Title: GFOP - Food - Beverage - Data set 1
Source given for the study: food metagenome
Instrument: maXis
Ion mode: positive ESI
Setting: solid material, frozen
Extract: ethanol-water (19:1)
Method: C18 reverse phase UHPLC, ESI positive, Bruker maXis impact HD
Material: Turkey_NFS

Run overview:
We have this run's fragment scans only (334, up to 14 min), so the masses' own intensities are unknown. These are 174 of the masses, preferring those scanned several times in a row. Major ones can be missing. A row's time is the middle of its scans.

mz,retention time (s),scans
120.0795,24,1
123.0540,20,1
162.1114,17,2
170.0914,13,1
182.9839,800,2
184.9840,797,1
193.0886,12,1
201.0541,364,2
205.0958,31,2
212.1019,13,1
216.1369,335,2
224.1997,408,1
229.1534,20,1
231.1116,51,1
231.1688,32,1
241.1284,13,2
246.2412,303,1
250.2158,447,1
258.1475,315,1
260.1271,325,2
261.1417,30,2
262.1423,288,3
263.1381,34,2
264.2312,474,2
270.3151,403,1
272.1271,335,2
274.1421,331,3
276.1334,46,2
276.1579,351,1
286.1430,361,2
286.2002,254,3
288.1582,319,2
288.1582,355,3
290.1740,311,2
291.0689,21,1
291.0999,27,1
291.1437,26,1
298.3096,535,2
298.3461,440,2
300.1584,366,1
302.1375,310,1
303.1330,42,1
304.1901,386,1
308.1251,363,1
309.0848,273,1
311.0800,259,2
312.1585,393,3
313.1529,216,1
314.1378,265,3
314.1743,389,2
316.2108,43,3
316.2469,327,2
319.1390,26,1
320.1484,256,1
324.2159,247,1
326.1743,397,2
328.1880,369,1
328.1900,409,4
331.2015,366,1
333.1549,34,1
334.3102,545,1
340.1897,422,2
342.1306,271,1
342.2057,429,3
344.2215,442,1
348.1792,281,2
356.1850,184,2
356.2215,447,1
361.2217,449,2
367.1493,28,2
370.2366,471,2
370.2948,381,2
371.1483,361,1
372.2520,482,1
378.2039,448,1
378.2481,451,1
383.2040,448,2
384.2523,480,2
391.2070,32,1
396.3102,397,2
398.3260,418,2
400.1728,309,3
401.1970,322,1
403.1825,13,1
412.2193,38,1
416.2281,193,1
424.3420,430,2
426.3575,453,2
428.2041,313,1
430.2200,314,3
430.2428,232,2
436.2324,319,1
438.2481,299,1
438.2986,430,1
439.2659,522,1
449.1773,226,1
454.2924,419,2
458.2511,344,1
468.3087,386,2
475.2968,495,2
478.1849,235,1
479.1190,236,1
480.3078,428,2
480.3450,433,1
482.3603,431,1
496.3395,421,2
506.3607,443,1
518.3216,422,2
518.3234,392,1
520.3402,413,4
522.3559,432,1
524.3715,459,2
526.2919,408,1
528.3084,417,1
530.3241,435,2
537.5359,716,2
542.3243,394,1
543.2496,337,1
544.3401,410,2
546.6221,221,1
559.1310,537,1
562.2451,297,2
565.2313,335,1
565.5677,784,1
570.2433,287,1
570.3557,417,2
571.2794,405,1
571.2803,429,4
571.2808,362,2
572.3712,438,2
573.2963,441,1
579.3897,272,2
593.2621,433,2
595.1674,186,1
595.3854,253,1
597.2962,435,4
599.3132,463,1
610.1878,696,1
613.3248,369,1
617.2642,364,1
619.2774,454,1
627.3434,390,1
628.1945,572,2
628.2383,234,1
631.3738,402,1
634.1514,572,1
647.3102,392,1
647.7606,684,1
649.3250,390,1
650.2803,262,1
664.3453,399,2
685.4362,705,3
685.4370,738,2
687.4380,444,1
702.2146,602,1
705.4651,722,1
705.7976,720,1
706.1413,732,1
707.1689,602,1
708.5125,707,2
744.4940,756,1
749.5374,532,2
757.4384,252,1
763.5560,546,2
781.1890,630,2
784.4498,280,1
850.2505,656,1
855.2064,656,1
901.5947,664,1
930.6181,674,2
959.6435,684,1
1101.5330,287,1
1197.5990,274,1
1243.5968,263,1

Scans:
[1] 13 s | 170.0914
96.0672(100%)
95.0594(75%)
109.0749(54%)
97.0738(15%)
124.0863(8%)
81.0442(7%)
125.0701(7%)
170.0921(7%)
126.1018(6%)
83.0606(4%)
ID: 3-methylhistidine, C7H11N3O2, [M+H]+, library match (level 2). SMILES Cn1cncc1CC(N)C(=O)O The isomer 1-Methyl-L-histidine (Cn1cnc(CC(N)C(=O)O)c1) fits about as well.
Annotated peaks:
- 81.0442 C4H5N2+ (C3H7NO2 lost)
- 83.0606 C4H7N2+ (C3H5NO2 lost)
- 95.0594 C5H7N2+ (C2H5NO2 lost)
- 97.0738 C5H9N2+ (C2H3NO2 lost)
- 109.0749 C6H9N2+ (CH3NO2 lost)
- 125.0701 C6H9N2O+ (CH3NO lost)
- 126.1018 C6H12N3+ (CO2 lost)
- 170.0921 C7H12N3O2+ (precursor)

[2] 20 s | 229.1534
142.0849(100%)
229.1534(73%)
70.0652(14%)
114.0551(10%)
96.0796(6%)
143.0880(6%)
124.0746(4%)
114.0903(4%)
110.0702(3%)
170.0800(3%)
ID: [M]+ of C11H21N2O3; best candidate, uncertain: Tmap, CC(C(=O)N1CCCC1C(=O)[O-])[N+](C)(C)C.
Annotated peaks:
- 70.0652 C4H8N+ (C7H13NO3 lost)
- 96.0796 C6H10N+ (C5H11NO3 lost)
- 114.0551 C5H8NO2+ (C6H13NO lost)
- 142.0849 C7H12NO2+ (C4H9NO lost)
- 229.1534 C11H21N2O3+ (precursor)
Structure candidates, most likely first:
- Tmap, CC(C(=O)N1CCCC1C(=O)[O-])[N+](C)(C)C as [M]+: 0.69
- C[N+](C)(C)CCC(=O)N1CCCC1C(=O)O as [M]+ (in silico): 0.03
- other: 0.28

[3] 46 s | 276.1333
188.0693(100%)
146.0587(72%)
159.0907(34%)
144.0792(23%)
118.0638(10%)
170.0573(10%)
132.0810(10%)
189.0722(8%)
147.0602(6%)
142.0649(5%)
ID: Likely Alanyl-tryptophan, CC(N)C(=O)NC(Cc1c[nH]c2ccccc12)C(=O)O or a close isomer (C14H17N3O3, [M+H]+).
Annotated peaks:
- 118.0638 C8H8N+ (C6H10N2O3 lost)
- 132.0810 C9H10N+ (C5H8N2O3 lost)
- 142.0649 C10H8N+ (C4H10N2O3 lost)
- 144.0792 C10H10N+ (C4H8N2O3 lost)
- 146.0587 C9H8NO+ (C5H10N2O2 lost)
- 159.0907 C10H11N2+ (C4H7NO3 lost)
- 170.0573 C11H8NO+ (C3H10N2O2 lost)
- 188.0693 C11H10NO2+ (C3H8N2O lost)

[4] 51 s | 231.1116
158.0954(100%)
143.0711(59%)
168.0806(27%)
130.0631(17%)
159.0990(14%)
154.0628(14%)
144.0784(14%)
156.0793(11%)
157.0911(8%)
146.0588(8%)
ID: C13H14N2O2, seen as [M+H]+. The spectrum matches Tetrahydroharman-3-carboxylic acid, CC1NC(C(=O)O)Cc2c1[nH]c1ccccc21 (MSI level 2).
Annotated peaks:
- 130.0631 C9H8N+ indolylmethyl (quinolinium)
- 144.0784 C10H10N+ (C3H5NO2 lost)
- 146.0588 C9H8NO+ (C4H7NO lost)
- 154.0628 C11H8N+ (C2H7NO2 lost)
- 156.0793 C11H10N+ (C2H5NO2 lost)
- 158.0954 C11H12N+ (C2H3NO2 lost)
- 168.0806 C12H10N+ (CH5NO2 lost)

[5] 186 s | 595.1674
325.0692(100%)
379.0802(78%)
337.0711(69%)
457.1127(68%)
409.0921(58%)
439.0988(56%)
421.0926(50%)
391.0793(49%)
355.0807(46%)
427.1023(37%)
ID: [M+H]+, C27H30O15, O=c1cc(-c2ccc(O)cc2)oc2c(C3OC(CO)C(O)C(O)C3O)c(O)c(C3OC(CO)C(O)C(O)C3O)c(O)c12, Vicenin 2 [level 2] Could also be 5,7-dihydroxy-3-(4-hydroxyphenyl)-6,8-bis[3,4,5-trihydroxy-6-(hydroxymethyl)oxan-2-yl]chromen-4-one (O=c1c(-c2ccc(O)cc2)coc2c(C3OC(CO)C(O)C(O)C3O)c(O)c(C3OC(CO)C(O)C(O)C3O)c(O)c12).
Annotated peaks:
- 325.0692 C18H13O6+
- 379.0802 C14H19O12+
- 409.0921 C15H21O13+ (C12H10O2 lost)
- 421.0926 C16H21O13+ (C11H10O2 lost)

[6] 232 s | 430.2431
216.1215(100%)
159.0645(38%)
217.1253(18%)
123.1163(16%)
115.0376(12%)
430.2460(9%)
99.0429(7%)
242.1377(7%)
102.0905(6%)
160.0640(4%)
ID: [M+H]+ of C21H35NO8, probably COC(=O)CCC(=O)OCCN1C(C)(C)CC(OC(=O)CCC(=O)OC)CC1(C)C. Class: Carboxylic acids and derivatives.
Annotated peaks:
- 99.0429 C5H7O2+
- 102.0905 C5H12NO+
- 115.0376 C5H7O3+ (piece *C(=O)CCC(=O)OC)
- 123.1163 C9H15+
- 159.0645 C7H11O4+ (piece *CCOC(=O)CCC(=O)OC)
- 216.1215 C10H18NO4+
- 242.1377 C12H20NO4+ (C9H16O4 lost)
Structure candidates for C21H35NO8 [M+H]+, most likely first:
- COC(=O)CCC(=O)OCCN1C(C)(C)CC(OC(=O)CCC(=O)OC)CC1(C)C: 0.78
- other: 0.22

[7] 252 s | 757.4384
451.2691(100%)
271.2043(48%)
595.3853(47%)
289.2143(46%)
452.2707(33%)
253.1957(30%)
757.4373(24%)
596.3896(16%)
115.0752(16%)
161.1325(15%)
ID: Tentatively CC1CCC2(OC1)OC1CC3C4CC(OC5OC(CO)C(OC6OC(CO)C(O)C(O)C6O)C(O)C5O)C5CC(O)CCC5(C)C4CCC3(C)C1C2C or a related isomer (C39H64O14, [M+H]+).
Annotated peaks:
- 115.0752 C6H11O2+
- 161.1325 C12H17+
- 271.2043 C19H27O+
- 289.2143 C19H29O2+
- 451.2691 C25H39O7+
- 757.4373 C39H65O14+ (precursor)

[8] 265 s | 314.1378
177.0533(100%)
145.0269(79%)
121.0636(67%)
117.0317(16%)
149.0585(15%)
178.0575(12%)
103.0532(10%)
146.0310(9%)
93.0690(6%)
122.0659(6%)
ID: [M+H]+, C18H19NO4, COc1cc(C=CC(=O)NCCc2ccc(O)cc2)ccc1O, feruloyltyramine [level 2].
Annotated peaks:
- 93.0690 C7H9+
- 103.0532 C8H7+
- 117.0317 C8H5O+ (C10H15NO3 lost)
- 121.0636 C8H9O+ (piece *CCc1ccc(O)cc1)
- 145.0269 C9H5O2+ (C9H15NO2 lost)
- 149.0585 C9H9O2+ (piece *C=Cc1ccc(O)c(OC)c1)
- 177.0533 C10H9O3+ feruloyl acylium

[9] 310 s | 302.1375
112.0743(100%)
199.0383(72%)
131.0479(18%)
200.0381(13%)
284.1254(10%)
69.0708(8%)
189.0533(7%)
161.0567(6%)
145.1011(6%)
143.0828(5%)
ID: C17H19NO4, [M+H]+: O=C(C1OC1C=Cc1ccc2c(c1)OCO2)N1CCCCC1 or an isomer (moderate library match).
Annotated peaks:
- 112.0743 C6H10NO+ (C11H10O3 lost)
- 131.0479 C9H7O+ (C8H13NO3 lost)
- 161.0567 C10H9O2+ (C7H11NO2 lost)
- 189.0533 C11H9O3+ (C6H11NO lost)
- 199.0383 C12H7O3+ (C5H13NO lost)
- 284.1254 C17H18NO3+ (H2O lost)

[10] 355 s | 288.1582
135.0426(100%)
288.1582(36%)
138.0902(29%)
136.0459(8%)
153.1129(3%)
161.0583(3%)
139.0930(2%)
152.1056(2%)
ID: Level 2: Piperanine | C17H21NO3 | [M+H]+ | O=C(C=CCCc1ccc2c(c1)OCO2)N1CCCCC1.
Annotated peaks:
- 135.0426 C8H7O2+ methylenedioxybenzyl or methoxybenzoyl
- 138.0902 C8H12NO+ (piece *C=CC(=O)N1CCCCC1)
- 152.1056 C9H14NO+ (piece *CC=CC(=O)N1CCCCC1)
- 161.0583 C10H9O2+ (C7H13NO lost)
- 288.1582 C17H22NO3+ (precursor)

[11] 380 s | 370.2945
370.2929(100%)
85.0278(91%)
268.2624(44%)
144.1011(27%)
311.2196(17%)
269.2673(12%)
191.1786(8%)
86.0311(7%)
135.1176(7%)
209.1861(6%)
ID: Fragments are those of a acylcarnitine. Mass fits CAR 14:1, C21H39NO4, as [M+H]+.
Annotated peaks:
- 85.0278 C4H5O2+
- 144.1011 C7H14NO2+
- 191.1786 C14H23+ (C7H17NO4 lost)
- 209.1861 C14H25O+ (C7H15NO3 lost)
- 268.2624 C17H34NO+ (C4H6O3 lost)
- 311.2196 C18H31O4+ (C3H9N lost)
- 370.2929 C21H40NO4+ (precursor)

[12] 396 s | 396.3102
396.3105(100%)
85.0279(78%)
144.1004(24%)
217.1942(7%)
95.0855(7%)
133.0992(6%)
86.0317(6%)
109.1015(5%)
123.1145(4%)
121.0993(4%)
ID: CAR 16:2, C23H41NO4, [M+H]+; acylcarnitine by its class-specific fragments. The chain is known only by its carbons and double bonds.
Annotated peaks:
- 85.0279 C4H5O2+
- 95.0855 C7H11+
- 109.1015 C8H13+
- 121.0993 C9H13+
- 123.1145 C9H15+
- 133.0992 C10H13+
- 144.1004 C7H14NO2+
- 217.1942 C16H25+ (C7H17NO4 lost)
- 396.3105 C23H42NO4+ (precursor)

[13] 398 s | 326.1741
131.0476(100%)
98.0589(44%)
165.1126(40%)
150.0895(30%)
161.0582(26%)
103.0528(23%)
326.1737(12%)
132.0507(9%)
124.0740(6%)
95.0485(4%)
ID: [M+H]+ of C20H23NO3, probably O=C(C=CC=CCCC=Cc1ccc2c(c1)OCO2)N1CCCC1.
Annotated peaks:
- 98.0589 C5H8NO+ (piece *C(=O)N1CCCC1)
- 103.0528 C8H7+
- 124.0740 C7H10NO+ (piece *C=CC(=O)N1CCCC1)
- 131.0476 C9H7O+ (C11H17NO2 lost)
- 150.0895 C9H12NO+ (piece *C=CC=CC(=O)N1CCCC1)
- 161.0582 C10H9O2+ (piece *CC=Cc1ccc2c(c1)OCO2)
- 326.1737 C20H24NO3+ (precursor)
Structure candidates for C20H23NO3 [M+H]+, most likely first:
- O=C(C=CC=CCCC=Cc1ccc2c(c1)OCO2)N1CCCC1: 0.70
- other: 0.30

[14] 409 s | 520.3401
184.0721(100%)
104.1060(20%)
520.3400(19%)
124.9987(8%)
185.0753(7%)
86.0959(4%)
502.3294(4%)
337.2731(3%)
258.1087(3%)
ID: Fragments are those of a lysophosphatidylcholine. Mass fits LPC 18:2, C26H50NO7P, as [M+H]+. Double-bond position and branching are not determined.
Annotated peaks:
- 86.0959 C5H12N+
- 104.1060 C5H14NO+
- 124.9987 C2H6O4P+
- 184.0721 C5H15NO4P+
- 502.3294 C26H49NO6P+ (H2O lost)
- 520.3400 C26H51NO7P+ (precursor)

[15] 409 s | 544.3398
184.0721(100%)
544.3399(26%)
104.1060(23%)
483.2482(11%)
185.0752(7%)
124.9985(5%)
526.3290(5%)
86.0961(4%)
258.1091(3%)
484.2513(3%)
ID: Lipid: LPC 20:4 (C28H50NO7P, [M+H]+). Double-bond position and branching are not determined.
Annotated peaks:
- 104.1060 C5H14NO+
- 124.9985 C2H6O4P+
- 184.0721 C5H15NO4P+
- 526.3290 C28H49NO6P+ (H2O lost)
- 544.3399 C28H51NO7P+ (precursor)

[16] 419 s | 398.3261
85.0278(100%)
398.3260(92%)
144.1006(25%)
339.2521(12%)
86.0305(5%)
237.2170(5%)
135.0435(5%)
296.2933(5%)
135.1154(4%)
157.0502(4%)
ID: Lipid: CAR 16:1 (C23H43NO4, [M+H]+).
Annotated peaks:
- 85.0278 C4H5O2+
- 135.0435 C8H7O2+
- 135.1154 C10H15+
- 144.1006 C7H14NO2+
- 237.2170 C16H29O+ (C7H15NO3 lost)
- 296.2933 C19H38NO+ (C4H6O3 lost)
- 339.2521 C20H35O4+ (C3H9N lost)
- 398.3260 C23H44NO4+ (precursor)

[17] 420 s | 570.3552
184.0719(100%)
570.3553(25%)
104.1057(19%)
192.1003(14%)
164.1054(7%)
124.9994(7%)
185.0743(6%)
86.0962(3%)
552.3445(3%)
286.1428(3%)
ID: Level 3: LPC 22:5 | C30H52NO7P | [M+H]+. Double-bond position and branching are not determined.
Annotated peaks:
- 104.1057 C5H14NO+
- 124.9994 C2H6O4P+
- 164.1054 C10H14NO+
- 184.0719 C5H15NO4P+
- 192.1003 C11H14NO2+
- 570.3553 C30H53NO7P+ (precursor)

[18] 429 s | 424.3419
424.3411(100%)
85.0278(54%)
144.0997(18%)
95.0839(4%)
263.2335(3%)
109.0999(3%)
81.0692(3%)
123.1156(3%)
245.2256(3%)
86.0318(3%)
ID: [M]+ of CAR 18:2, C25H46NO4.
Annotated peaks:
- 81.0692 C6H9+
- 85.0278 C4H5O2+
- 95.0839 C7H11+
- 109.0999 C8H13+
- 123.1156 C9H15+
- 144.0997 C7H14NO2+
- 245.2256 C18H29+ (C7H17NO4 lost)
- 263.2335 C18H31O+ (C7H15NO3 lost)
- 424.3411 C25H46NO4+ (precursor)

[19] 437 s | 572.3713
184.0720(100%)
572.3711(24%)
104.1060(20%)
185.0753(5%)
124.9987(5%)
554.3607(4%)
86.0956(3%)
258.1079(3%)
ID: lysophosphatidylcholine; LPC 22:4; C30H54NO7P; [M+H]+.
Annotated peaks:
- 104.1060 C5H14NO+
- 124.9987 C2H6O4P+
- 184.0720 C5H15NO4P+
- 572.3711 C30H55NO7P+ (precursor)

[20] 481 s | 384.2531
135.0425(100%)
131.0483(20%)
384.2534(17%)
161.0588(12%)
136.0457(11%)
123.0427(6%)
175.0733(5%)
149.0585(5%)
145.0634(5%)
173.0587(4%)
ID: Putatively guineensine (C24H33NO3, [M+H]+): CC(C)CNC(=O)C=CC=CCCCCCCC=Cc1ccc2c(c1)OCO2 Chain, branch and double-bond positions are not determined.
Annotated peaks:
- 123.0427 C7H7O2+
- 131.0483 C9H7O+
- 135.0425 C8H7O2+
- 145.0634 C10H9O+
- 149.0585 C9H9O2+
- 161.0588 C10H9O2+
- 173.0587 C11H9O2+
- 175.0733 C11H11O2+
- 384.2534 C24H34NO3+ (precursor)

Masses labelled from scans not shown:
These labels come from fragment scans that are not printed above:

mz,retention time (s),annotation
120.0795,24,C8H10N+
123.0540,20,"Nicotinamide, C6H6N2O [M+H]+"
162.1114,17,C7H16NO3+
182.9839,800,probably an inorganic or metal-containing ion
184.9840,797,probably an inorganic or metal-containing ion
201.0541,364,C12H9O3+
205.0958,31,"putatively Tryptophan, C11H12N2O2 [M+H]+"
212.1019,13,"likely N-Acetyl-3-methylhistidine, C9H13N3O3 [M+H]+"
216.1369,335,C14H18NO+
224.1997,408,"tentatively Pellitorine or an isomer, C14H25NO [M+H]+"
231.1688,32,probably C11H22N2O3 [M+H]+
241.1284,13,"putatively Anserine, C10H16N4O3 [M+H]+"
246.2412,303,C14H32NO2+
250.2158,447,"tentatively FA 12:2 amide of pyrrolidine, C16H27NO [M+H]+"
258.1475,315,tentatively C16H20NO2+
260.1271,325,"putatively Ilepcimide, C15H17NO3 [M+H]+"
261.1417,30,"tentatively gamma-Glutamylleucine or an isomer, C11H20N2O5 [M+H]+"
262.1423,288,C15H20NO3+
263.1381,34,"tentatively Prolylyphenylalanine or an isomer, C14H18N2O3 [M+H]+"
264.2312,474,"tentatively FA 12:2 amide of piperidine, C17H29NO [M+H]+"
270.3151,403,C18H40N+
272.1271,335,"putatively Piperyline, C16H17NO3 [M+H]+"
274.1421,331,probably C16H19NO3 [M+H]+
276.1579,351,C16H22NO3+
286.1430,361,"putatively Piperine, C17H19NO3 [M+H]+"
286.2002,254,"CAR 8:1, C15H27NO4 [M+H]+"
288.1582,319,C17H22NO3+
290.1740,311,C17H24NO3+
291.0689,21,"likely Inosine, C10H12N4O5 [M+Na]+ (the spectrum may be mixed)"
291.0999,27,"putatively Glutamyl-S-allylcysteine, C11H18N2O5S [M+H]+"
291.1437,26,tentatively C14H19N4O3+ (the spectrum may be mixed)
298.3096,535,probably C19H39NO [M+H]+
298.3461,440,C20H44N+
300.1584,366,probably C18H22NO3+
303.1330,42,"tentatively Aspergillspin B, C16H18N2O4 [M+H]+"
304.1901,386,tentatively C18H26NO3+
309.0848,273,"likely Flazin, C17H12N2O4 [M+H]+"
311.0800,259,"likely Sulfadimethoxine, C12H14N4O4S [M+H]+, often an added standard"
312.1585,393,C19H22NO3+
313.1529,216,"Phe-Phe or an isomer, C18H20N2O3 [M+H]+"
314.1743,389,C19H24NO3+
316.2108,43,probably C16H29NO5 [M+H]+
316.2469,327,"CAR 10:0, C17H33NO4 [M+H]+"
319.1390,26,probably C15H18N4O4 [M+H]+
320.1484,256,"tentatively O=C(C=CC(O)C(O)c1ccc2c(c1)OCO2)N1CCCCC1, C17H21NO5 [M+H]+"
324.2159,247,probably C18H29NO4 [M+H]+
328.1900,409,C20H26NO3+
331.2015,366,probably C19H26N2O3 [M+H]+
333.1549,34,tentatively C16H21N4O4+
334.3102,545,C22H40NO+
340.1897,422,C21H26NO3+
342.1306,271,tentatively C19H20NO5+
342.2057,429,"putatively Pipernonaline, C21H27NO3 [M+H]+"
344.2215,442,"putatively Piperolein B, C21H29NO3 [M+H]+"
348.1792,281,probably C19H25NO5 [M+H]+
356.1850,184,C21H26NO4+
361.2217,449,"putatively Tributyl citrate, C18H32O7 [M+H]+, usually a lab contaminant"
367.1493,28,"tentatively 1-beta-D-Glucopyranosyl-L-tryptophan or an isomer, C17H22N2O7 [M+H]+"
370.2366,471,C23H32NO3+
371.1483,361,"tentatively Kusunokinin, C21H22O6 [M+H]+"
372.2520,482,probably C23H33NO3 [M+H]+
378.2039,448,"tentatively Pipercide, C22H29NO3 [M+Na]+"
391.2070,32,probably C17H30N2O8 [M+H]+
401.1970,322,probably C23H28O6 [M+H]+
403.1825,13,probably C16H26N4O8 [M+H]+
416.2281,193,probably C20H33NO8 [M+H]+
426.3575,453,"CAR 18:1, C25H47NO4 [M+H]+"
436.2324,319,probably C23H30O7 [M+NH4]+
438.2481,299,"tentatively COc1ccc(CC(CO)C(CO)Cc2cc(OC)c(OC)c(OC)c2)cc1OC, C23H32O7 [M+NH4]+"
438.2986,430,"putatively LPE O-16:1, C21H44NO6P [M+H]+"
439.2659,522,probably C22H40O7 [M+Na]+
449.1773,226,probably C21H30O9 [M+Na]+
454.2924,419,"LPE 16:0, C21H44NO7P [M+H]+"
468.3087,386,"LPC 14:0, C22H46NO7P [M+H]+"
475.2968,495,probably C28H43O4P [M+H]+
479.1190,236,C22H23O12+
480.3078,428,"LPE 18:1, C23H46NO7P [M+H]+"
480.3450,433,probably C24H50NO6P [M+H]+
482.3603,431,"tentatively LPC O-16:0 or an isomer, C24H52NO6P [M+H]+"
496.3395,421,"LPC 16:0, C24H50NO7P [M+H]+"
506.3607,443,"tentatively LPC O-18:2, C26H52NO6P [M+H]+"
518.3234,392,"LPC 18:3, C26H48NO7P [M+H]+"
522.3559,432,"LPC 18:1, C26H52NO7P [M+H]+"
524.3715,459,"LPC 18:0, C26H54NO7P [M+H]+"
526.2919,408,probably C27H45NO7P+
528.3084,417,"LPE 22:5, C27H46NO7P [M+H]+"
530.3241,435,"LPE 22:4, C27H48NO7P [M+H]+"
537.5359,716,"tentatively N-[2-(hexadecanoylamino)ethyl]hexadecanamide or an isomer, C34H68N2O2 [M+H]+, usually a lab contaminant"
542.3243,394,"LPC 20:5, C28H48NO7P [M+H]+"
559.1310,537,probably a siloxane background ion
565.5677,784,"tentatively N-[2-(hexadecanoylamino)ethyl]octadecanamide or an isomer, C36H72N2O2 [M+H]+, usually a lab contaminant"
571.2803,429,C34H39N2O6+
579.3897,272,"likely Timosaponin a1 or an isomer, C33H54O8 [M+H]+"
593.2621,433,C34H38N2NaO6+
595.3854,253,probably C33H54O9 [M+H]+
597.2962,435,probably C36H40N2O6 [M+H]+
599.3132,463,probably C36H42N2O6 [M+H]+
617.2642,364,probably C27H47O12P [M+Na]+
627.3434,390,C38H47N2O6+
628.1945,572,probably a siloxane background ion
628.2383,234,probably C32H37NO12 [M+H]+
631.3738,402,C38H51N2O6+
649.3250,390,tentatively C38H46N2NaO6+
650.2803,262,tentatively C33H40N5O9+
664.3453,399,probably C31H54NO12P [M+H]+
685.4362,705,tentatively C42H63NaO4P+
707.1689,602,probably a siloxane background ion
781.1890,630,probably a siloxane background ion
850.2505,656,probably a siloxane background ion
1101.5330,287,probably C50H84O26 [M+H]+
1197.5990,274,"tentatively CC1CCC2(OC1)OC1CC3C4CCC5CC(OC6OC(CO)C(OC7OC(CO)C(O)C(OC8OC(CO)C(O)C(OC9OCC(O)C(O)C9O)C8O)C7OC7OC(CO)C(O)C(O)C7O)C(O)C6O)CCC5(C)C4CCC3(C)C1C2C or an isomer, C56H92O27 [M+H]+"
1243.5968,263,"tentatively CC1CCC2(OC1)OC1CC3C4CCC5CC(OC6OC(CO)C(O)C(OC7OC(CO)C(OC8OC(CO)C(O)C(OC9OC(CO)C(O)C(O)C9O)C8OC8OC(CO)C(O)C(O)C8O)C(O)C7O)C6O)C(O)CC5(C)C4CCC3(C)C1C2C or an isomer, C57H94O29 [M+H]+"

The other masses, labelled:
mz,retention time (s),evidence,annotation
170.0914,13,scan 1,"putatively 3-methylhistidine or an isomer, C7H11N3O2 [M+H]+"
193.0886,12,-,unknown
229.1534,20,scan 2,"tentatively Tmap, C11H21N2O3 [M]+"
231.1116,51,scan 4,"putatively Tetrahydroharman-3-carboxylic acid, C13H14N2O2 [M+H]+"
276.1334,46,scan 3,"likely Alanyl-tryptophan or an isomer, C14H17N3O3 [M+H]+"
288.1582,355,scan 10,"putatively Piperanine, C17H21NO3 [M+H]+"
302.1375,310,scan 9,"tentatively O=C(C1OC1C=Cc1ccc2c(c1)OCO2)N1CCCCC1 or an isomer, C17H19NO4 [M+H]+"
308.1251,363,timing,probably [M+Na]+ of the molecule that gives 286.1430 (putatively Piperine)
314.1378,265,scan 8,"putatively feruloyltyramine, C18H19NO4 [M+H]+"
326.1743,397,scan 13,"likely O=C(C=CC=CCCC=Cc1ccc2c(c1)OCO2)N1CCCC1, C20H23NO3 [M+H]+"
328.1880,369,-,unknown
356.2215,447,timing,probably [M+H]+ of the molecule that gives 378.2039 (tentatively Pipercide)
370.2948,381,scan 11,"CAR 14:1, C21H39NO4 [M+H]+"
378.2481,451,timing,"probably [M+NH4]+ of the molecule that gives 361.2217 (putatively Tributyl citrate), usually a lab contaminant"
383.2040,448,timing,"probably [M+Na]+ of the molecule that gives 361.2217 (putatively Tributyl citrate), usually a lab contaminant"
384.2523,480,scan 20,"putatively guineensine or an isomer, C24H33NO3 [M+H]+"
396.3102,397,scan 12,"CAR 16:2, C23H41NO4 [M+H]+"
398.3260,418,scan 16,"CAR 16:1, C23H43NO4 [M+H]+"
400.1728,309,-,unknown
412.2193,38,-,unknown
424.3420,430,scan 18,"CAR 18:2, C25H46NO4 [M]+"
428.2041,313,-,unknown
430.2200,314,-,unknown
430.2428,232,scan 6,"likely COC(=O)CCC(=O)OCCN1C(C)(C)CC(OC(=O)CCC(=O)OC)CC1(C)C, C21H35NO8 [M+H]+, usually a lab contaminant"
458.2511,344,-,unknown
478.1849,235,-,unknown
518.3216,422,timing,probably [M+Na]+ of the molecule that gives 496.3395 (LPC 16:0)
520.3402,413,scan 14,"LPC 18:2, C26H50NO7P [M+H]+"
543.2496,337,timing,probably [2M+H]+ of the molecule that gives 272.1271 (putatively Piperyline)
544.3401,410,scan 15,"LPC 20:4, C28H50NO7P [M+H]+"
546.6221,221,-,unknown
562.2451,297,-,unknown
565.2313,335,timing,probably [2M+Na]+ of the molecule that gives 272.1271 (putatively Piperyline)
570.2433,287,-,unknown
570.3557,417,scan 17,"LPC 22:5, C30H52NO7P [M+H]+"
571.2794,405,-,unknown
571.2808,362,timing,probably [2M+H]+ of the molecule that gives 286.1430 (putatively Piperine)
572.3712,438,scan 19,"LPC 22:4, C30H54NO7P [M+H]+"
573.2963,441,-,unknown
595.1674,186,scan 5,"putatively Vicenin 2 or an isomer, C27H30O15 [M+H]+"
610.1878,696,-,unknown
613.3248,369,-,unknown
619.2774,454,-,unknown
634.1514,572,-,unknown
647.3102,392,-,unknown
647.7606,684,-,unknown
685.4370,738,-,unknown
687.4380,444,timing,probably [2M+H]+ of the molecule that gives 344.2215 (putatively Piperolein B)
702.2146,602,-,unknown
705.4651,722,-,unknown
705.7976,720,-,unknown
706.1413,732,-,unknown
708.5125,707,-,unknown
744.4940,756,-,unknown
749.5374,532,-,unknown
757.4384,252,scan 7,"tentatively CC1CCC2(OC1)OC1CC3C4CC(OC5OC(CO)C(OC6OC(CO)C(O)C(O)C6O)C(O)C5O)C5CC(O)CCC5(C)C4CCC3(C)C1C2C or an isomer, C39H64O14 [M+H]+"
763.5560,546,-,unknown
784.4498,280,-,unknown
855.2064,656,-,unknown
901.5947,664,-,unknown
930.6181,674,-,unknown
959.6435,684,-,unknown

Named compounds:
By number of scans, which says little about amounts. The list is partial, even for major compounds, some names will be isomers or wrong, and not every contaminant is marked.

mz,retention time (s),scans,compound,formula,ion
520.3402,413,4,LPC 18:2,C26H50NO7P,[M+H]+
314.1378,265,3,putatively feruloyltyramine,C18H19NO4,[M+H]+
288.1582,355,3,putatively Piperanine,C17H21NO3,[M+H]+
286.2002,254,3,CAR 8:1,C15H27NO4,[M+H]+
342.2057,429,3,putatively Pipernonaline,C21H27NO3,[M+H]+
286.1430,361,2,putatively Piperine,C17H19NO3,[M+H]+
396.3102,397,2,CAR 16:2,C23H41NO4,[M+H]+
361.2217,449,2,"putatively Tributyl citrate, usually a lab contaminant",C18H32O7,[M+H]+
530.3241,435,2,LPE 22:4,C27H48NO7P,[M+H]+
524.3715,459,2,LPC 18:0,C26H54NO7P,[M+H]+
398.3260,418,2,CAR 16:1,C23H43NO4,[M+H]+
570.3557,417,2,LPC 22:5,C30H52NO7P,[M+H]+
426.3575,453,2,CAR 18:1,C25H47NO4,[M+H]+
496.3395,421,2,LPC 16:0,C24H50NO7P,[M+H]+
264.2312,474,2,tentatively FA 12:2 amide of piperidine,C17H29NO,[M+H]+
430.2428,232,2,"likely COC(=O)CCC(=O)OCCN1C(C)(C)CC(OC(=O)CCC(=O)OC)CC1(C)C, usually a lab contaminant",C21H35NO8,[M+H]+
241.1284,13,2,putatively Anserine,C10H16N4O3,[M+H]+
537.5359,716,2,"tentatively N-[2-(hexadecanoylamino)ethyl]hexadecanamide or an isomer, usually a lab contaminant",C34H68N2O2,[M+H]+
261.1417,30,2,tentatively gamma-Glutamylleucine or an isomer,C11H20N2O5,[M+H]+
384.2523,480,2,putatively guineensine or an isomer,C24H33NO3,[M+H]+
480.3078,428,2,LPE 18:1,C23H46NO7P,[M+H]+
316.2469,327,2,CAR 10:0,C17H33NO4,[M+H]+
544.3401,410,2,LPC 20:4,C28H50NO7P,[M+H]+
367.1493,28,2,tentatively 1-beta-D-Glucopyranosyl-L-tryptophan or an isomer,C17H22N2O7,[M+H]+
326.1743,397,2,likely O=C(C=CC=CCCC=Cc1ccc2c(c1)OCO2)N1CCCC1,C20H23NO3,[M+H]+
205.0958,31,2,putatively Tryptophan,C11H12N2O2,[M+H]+
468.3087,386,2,LPC 14:0,C22H46NO7P,[M+H]+
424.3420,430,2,CAR 18:2,C25H46NO4,[M]+
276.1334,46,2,likely Alanyl-tryptophan or an isomer,C14H17N3O3,[M+H]+
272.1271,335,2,putatively Piperyline,C16H17NO3,[M+H]+
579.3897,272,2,likely Timosaponin a1 or an isomer,C33H54O8,[M+H]+
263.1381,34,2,tentatively Prolylyphenylalanine or an isomer,C14H18N2O3,[M+H]+
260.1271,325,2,putatively Ilepcimide,C15H17NO3,[M+H]+
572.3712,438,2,LPC 22:4,C30H54NO7P,[M+H]+
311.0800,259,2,"likely Sulfadimethoxine, often an added standard",C12H14N4O4S,[M+H]+
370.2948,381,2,CAR 14:1,C21H39NO4,[M+H]+
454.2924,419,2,LPE 16:0,C21H44NO7P,[M+H]+
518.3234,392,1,LPC 18:3,C26H48NO7P,[M+H]+
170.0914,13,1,putatively 3-methylhistidine or an isomer,C7H11N3O2,[M+H]+
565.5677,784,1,"tentatively N-[2-(hexadecanoylamino)ethyl]octadecanamide or an isomer, usually a lab contaminant",C36H72N2O2,[M+H]+
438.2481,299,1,tentatively COc1ccc(CC(CO)C(CO)Cc2cc(OC)c(OC)c(OC)c2)cc1OC,C23H32O7,[M+NH4]+
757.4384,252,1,tentatively CC1CCC2(OC1)OC1CC3C4CC(OC5OC(CO)C(OC6OC(CO)C(O)C(O)C6O)C(O)C5O)C5CC(O)CCC5(C)C4CCC3(C)C1C2C or an isomer,C39H64O14,[M+H]+
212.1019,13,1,likely N-Acetyl-3-methylhistidine,C9H13N3O3,[M+H]+
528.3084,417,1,LPE 22:5,C27H46NO7P,[M+H]+
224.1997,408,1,tentatively Pellitorine or an isomer,C14H25NO,[M+H]+
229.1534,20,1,tentatively Tmap,C11H21N2O3,[M]+
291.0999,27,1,putatively Glutamyl-S-allylcysteine,C11H18N2O5S,[M+H]+
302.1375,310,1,tentatively O=C(C1OC1C=Cc1ccc2c(c1)OCO2)N1CCCCC1 or an isomer,C17H19NO4,[M+H]+
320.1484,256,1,tentatively O=C(C=CC(O)C(O)c1ccc2c(c1)OCO2)N1CCCCC1,C17H21NO5,[M+H]+
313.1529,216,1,Phe-Phe or an isomer,C18H20N2O3,[M+H]+
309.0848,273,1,likely Flazin,C17H12N2O4,[M+H]+
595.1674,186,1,putatively Vicenin 2 or an isomer,C27H30O15,[M+H]+
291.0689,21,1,likely Inosine (the spectrum may be mixed),C10H12N4O5,[M+Na]+
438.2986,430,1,putatively LPE O-16:1,C21H44NO6P,[M+H]+
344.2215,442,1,putatively Piperolein B,C21H29NO3,[M+H]+
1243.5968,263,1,tentatively CC1CCC2(OC1)OC1CC3C4CCC5CC(OC6OC(CO)C(O)C(OC7OC(CO)C(OC8OC(CO)C(O)C(OC9OC(CO)C(O)C(O)C9O)C8OC8OC(CO)C(O)C(O)C8O)C(O)C7O)C6O)C(O)CC5(C)C4CCC3(C)C1C2C or an isomer,C57H94O29,[M+H]+
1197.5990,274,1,tentatively CC1CCC2(OC1)OC1CC3C4CCC5CC(OC6OC(CO)C(OC7OC(CO)C(O)C(OC8OC(CO)C(O)C(OC9OCC(O)C(O)C9O)C8O)C7OC7OC(CO)C(O)C(O)C7O)C(O)C6O)CCC5(C)C4CCC3(C)C1C2C or an isomer,C56H92O27,[M+H]+
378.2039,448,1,tentatively Pipercide,C22H29NO3,[M+Na]+
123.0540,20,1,Nicotinamide,C6H6N2O,[M+H]+
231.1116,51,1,putatively Tetrahydroharman-3-carboxylic acid,C13H14N2O2,[M+H]+
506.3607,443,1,tentatively LPC O-18:2,C26H52NO6P,[M+H]+
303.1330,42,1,tentatively Aspergillspin B,C16H18N2O4,[M+H]+
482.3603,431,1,tentatively LPC O-16:0 or an isomer,C24H52NO6P,[M+H]+
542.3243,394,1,LPC 20:5,C28H48NO7P,[M+H]+
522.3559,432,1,LPC 18:1,C26H52NO7P,[M+H]+
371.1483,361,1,tentatively Kusunokinin,C21H22O6,[M+H]+
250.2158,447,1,tentatively FA 12:2 amide of pyrrolidine,C16H27NO,[M+H]+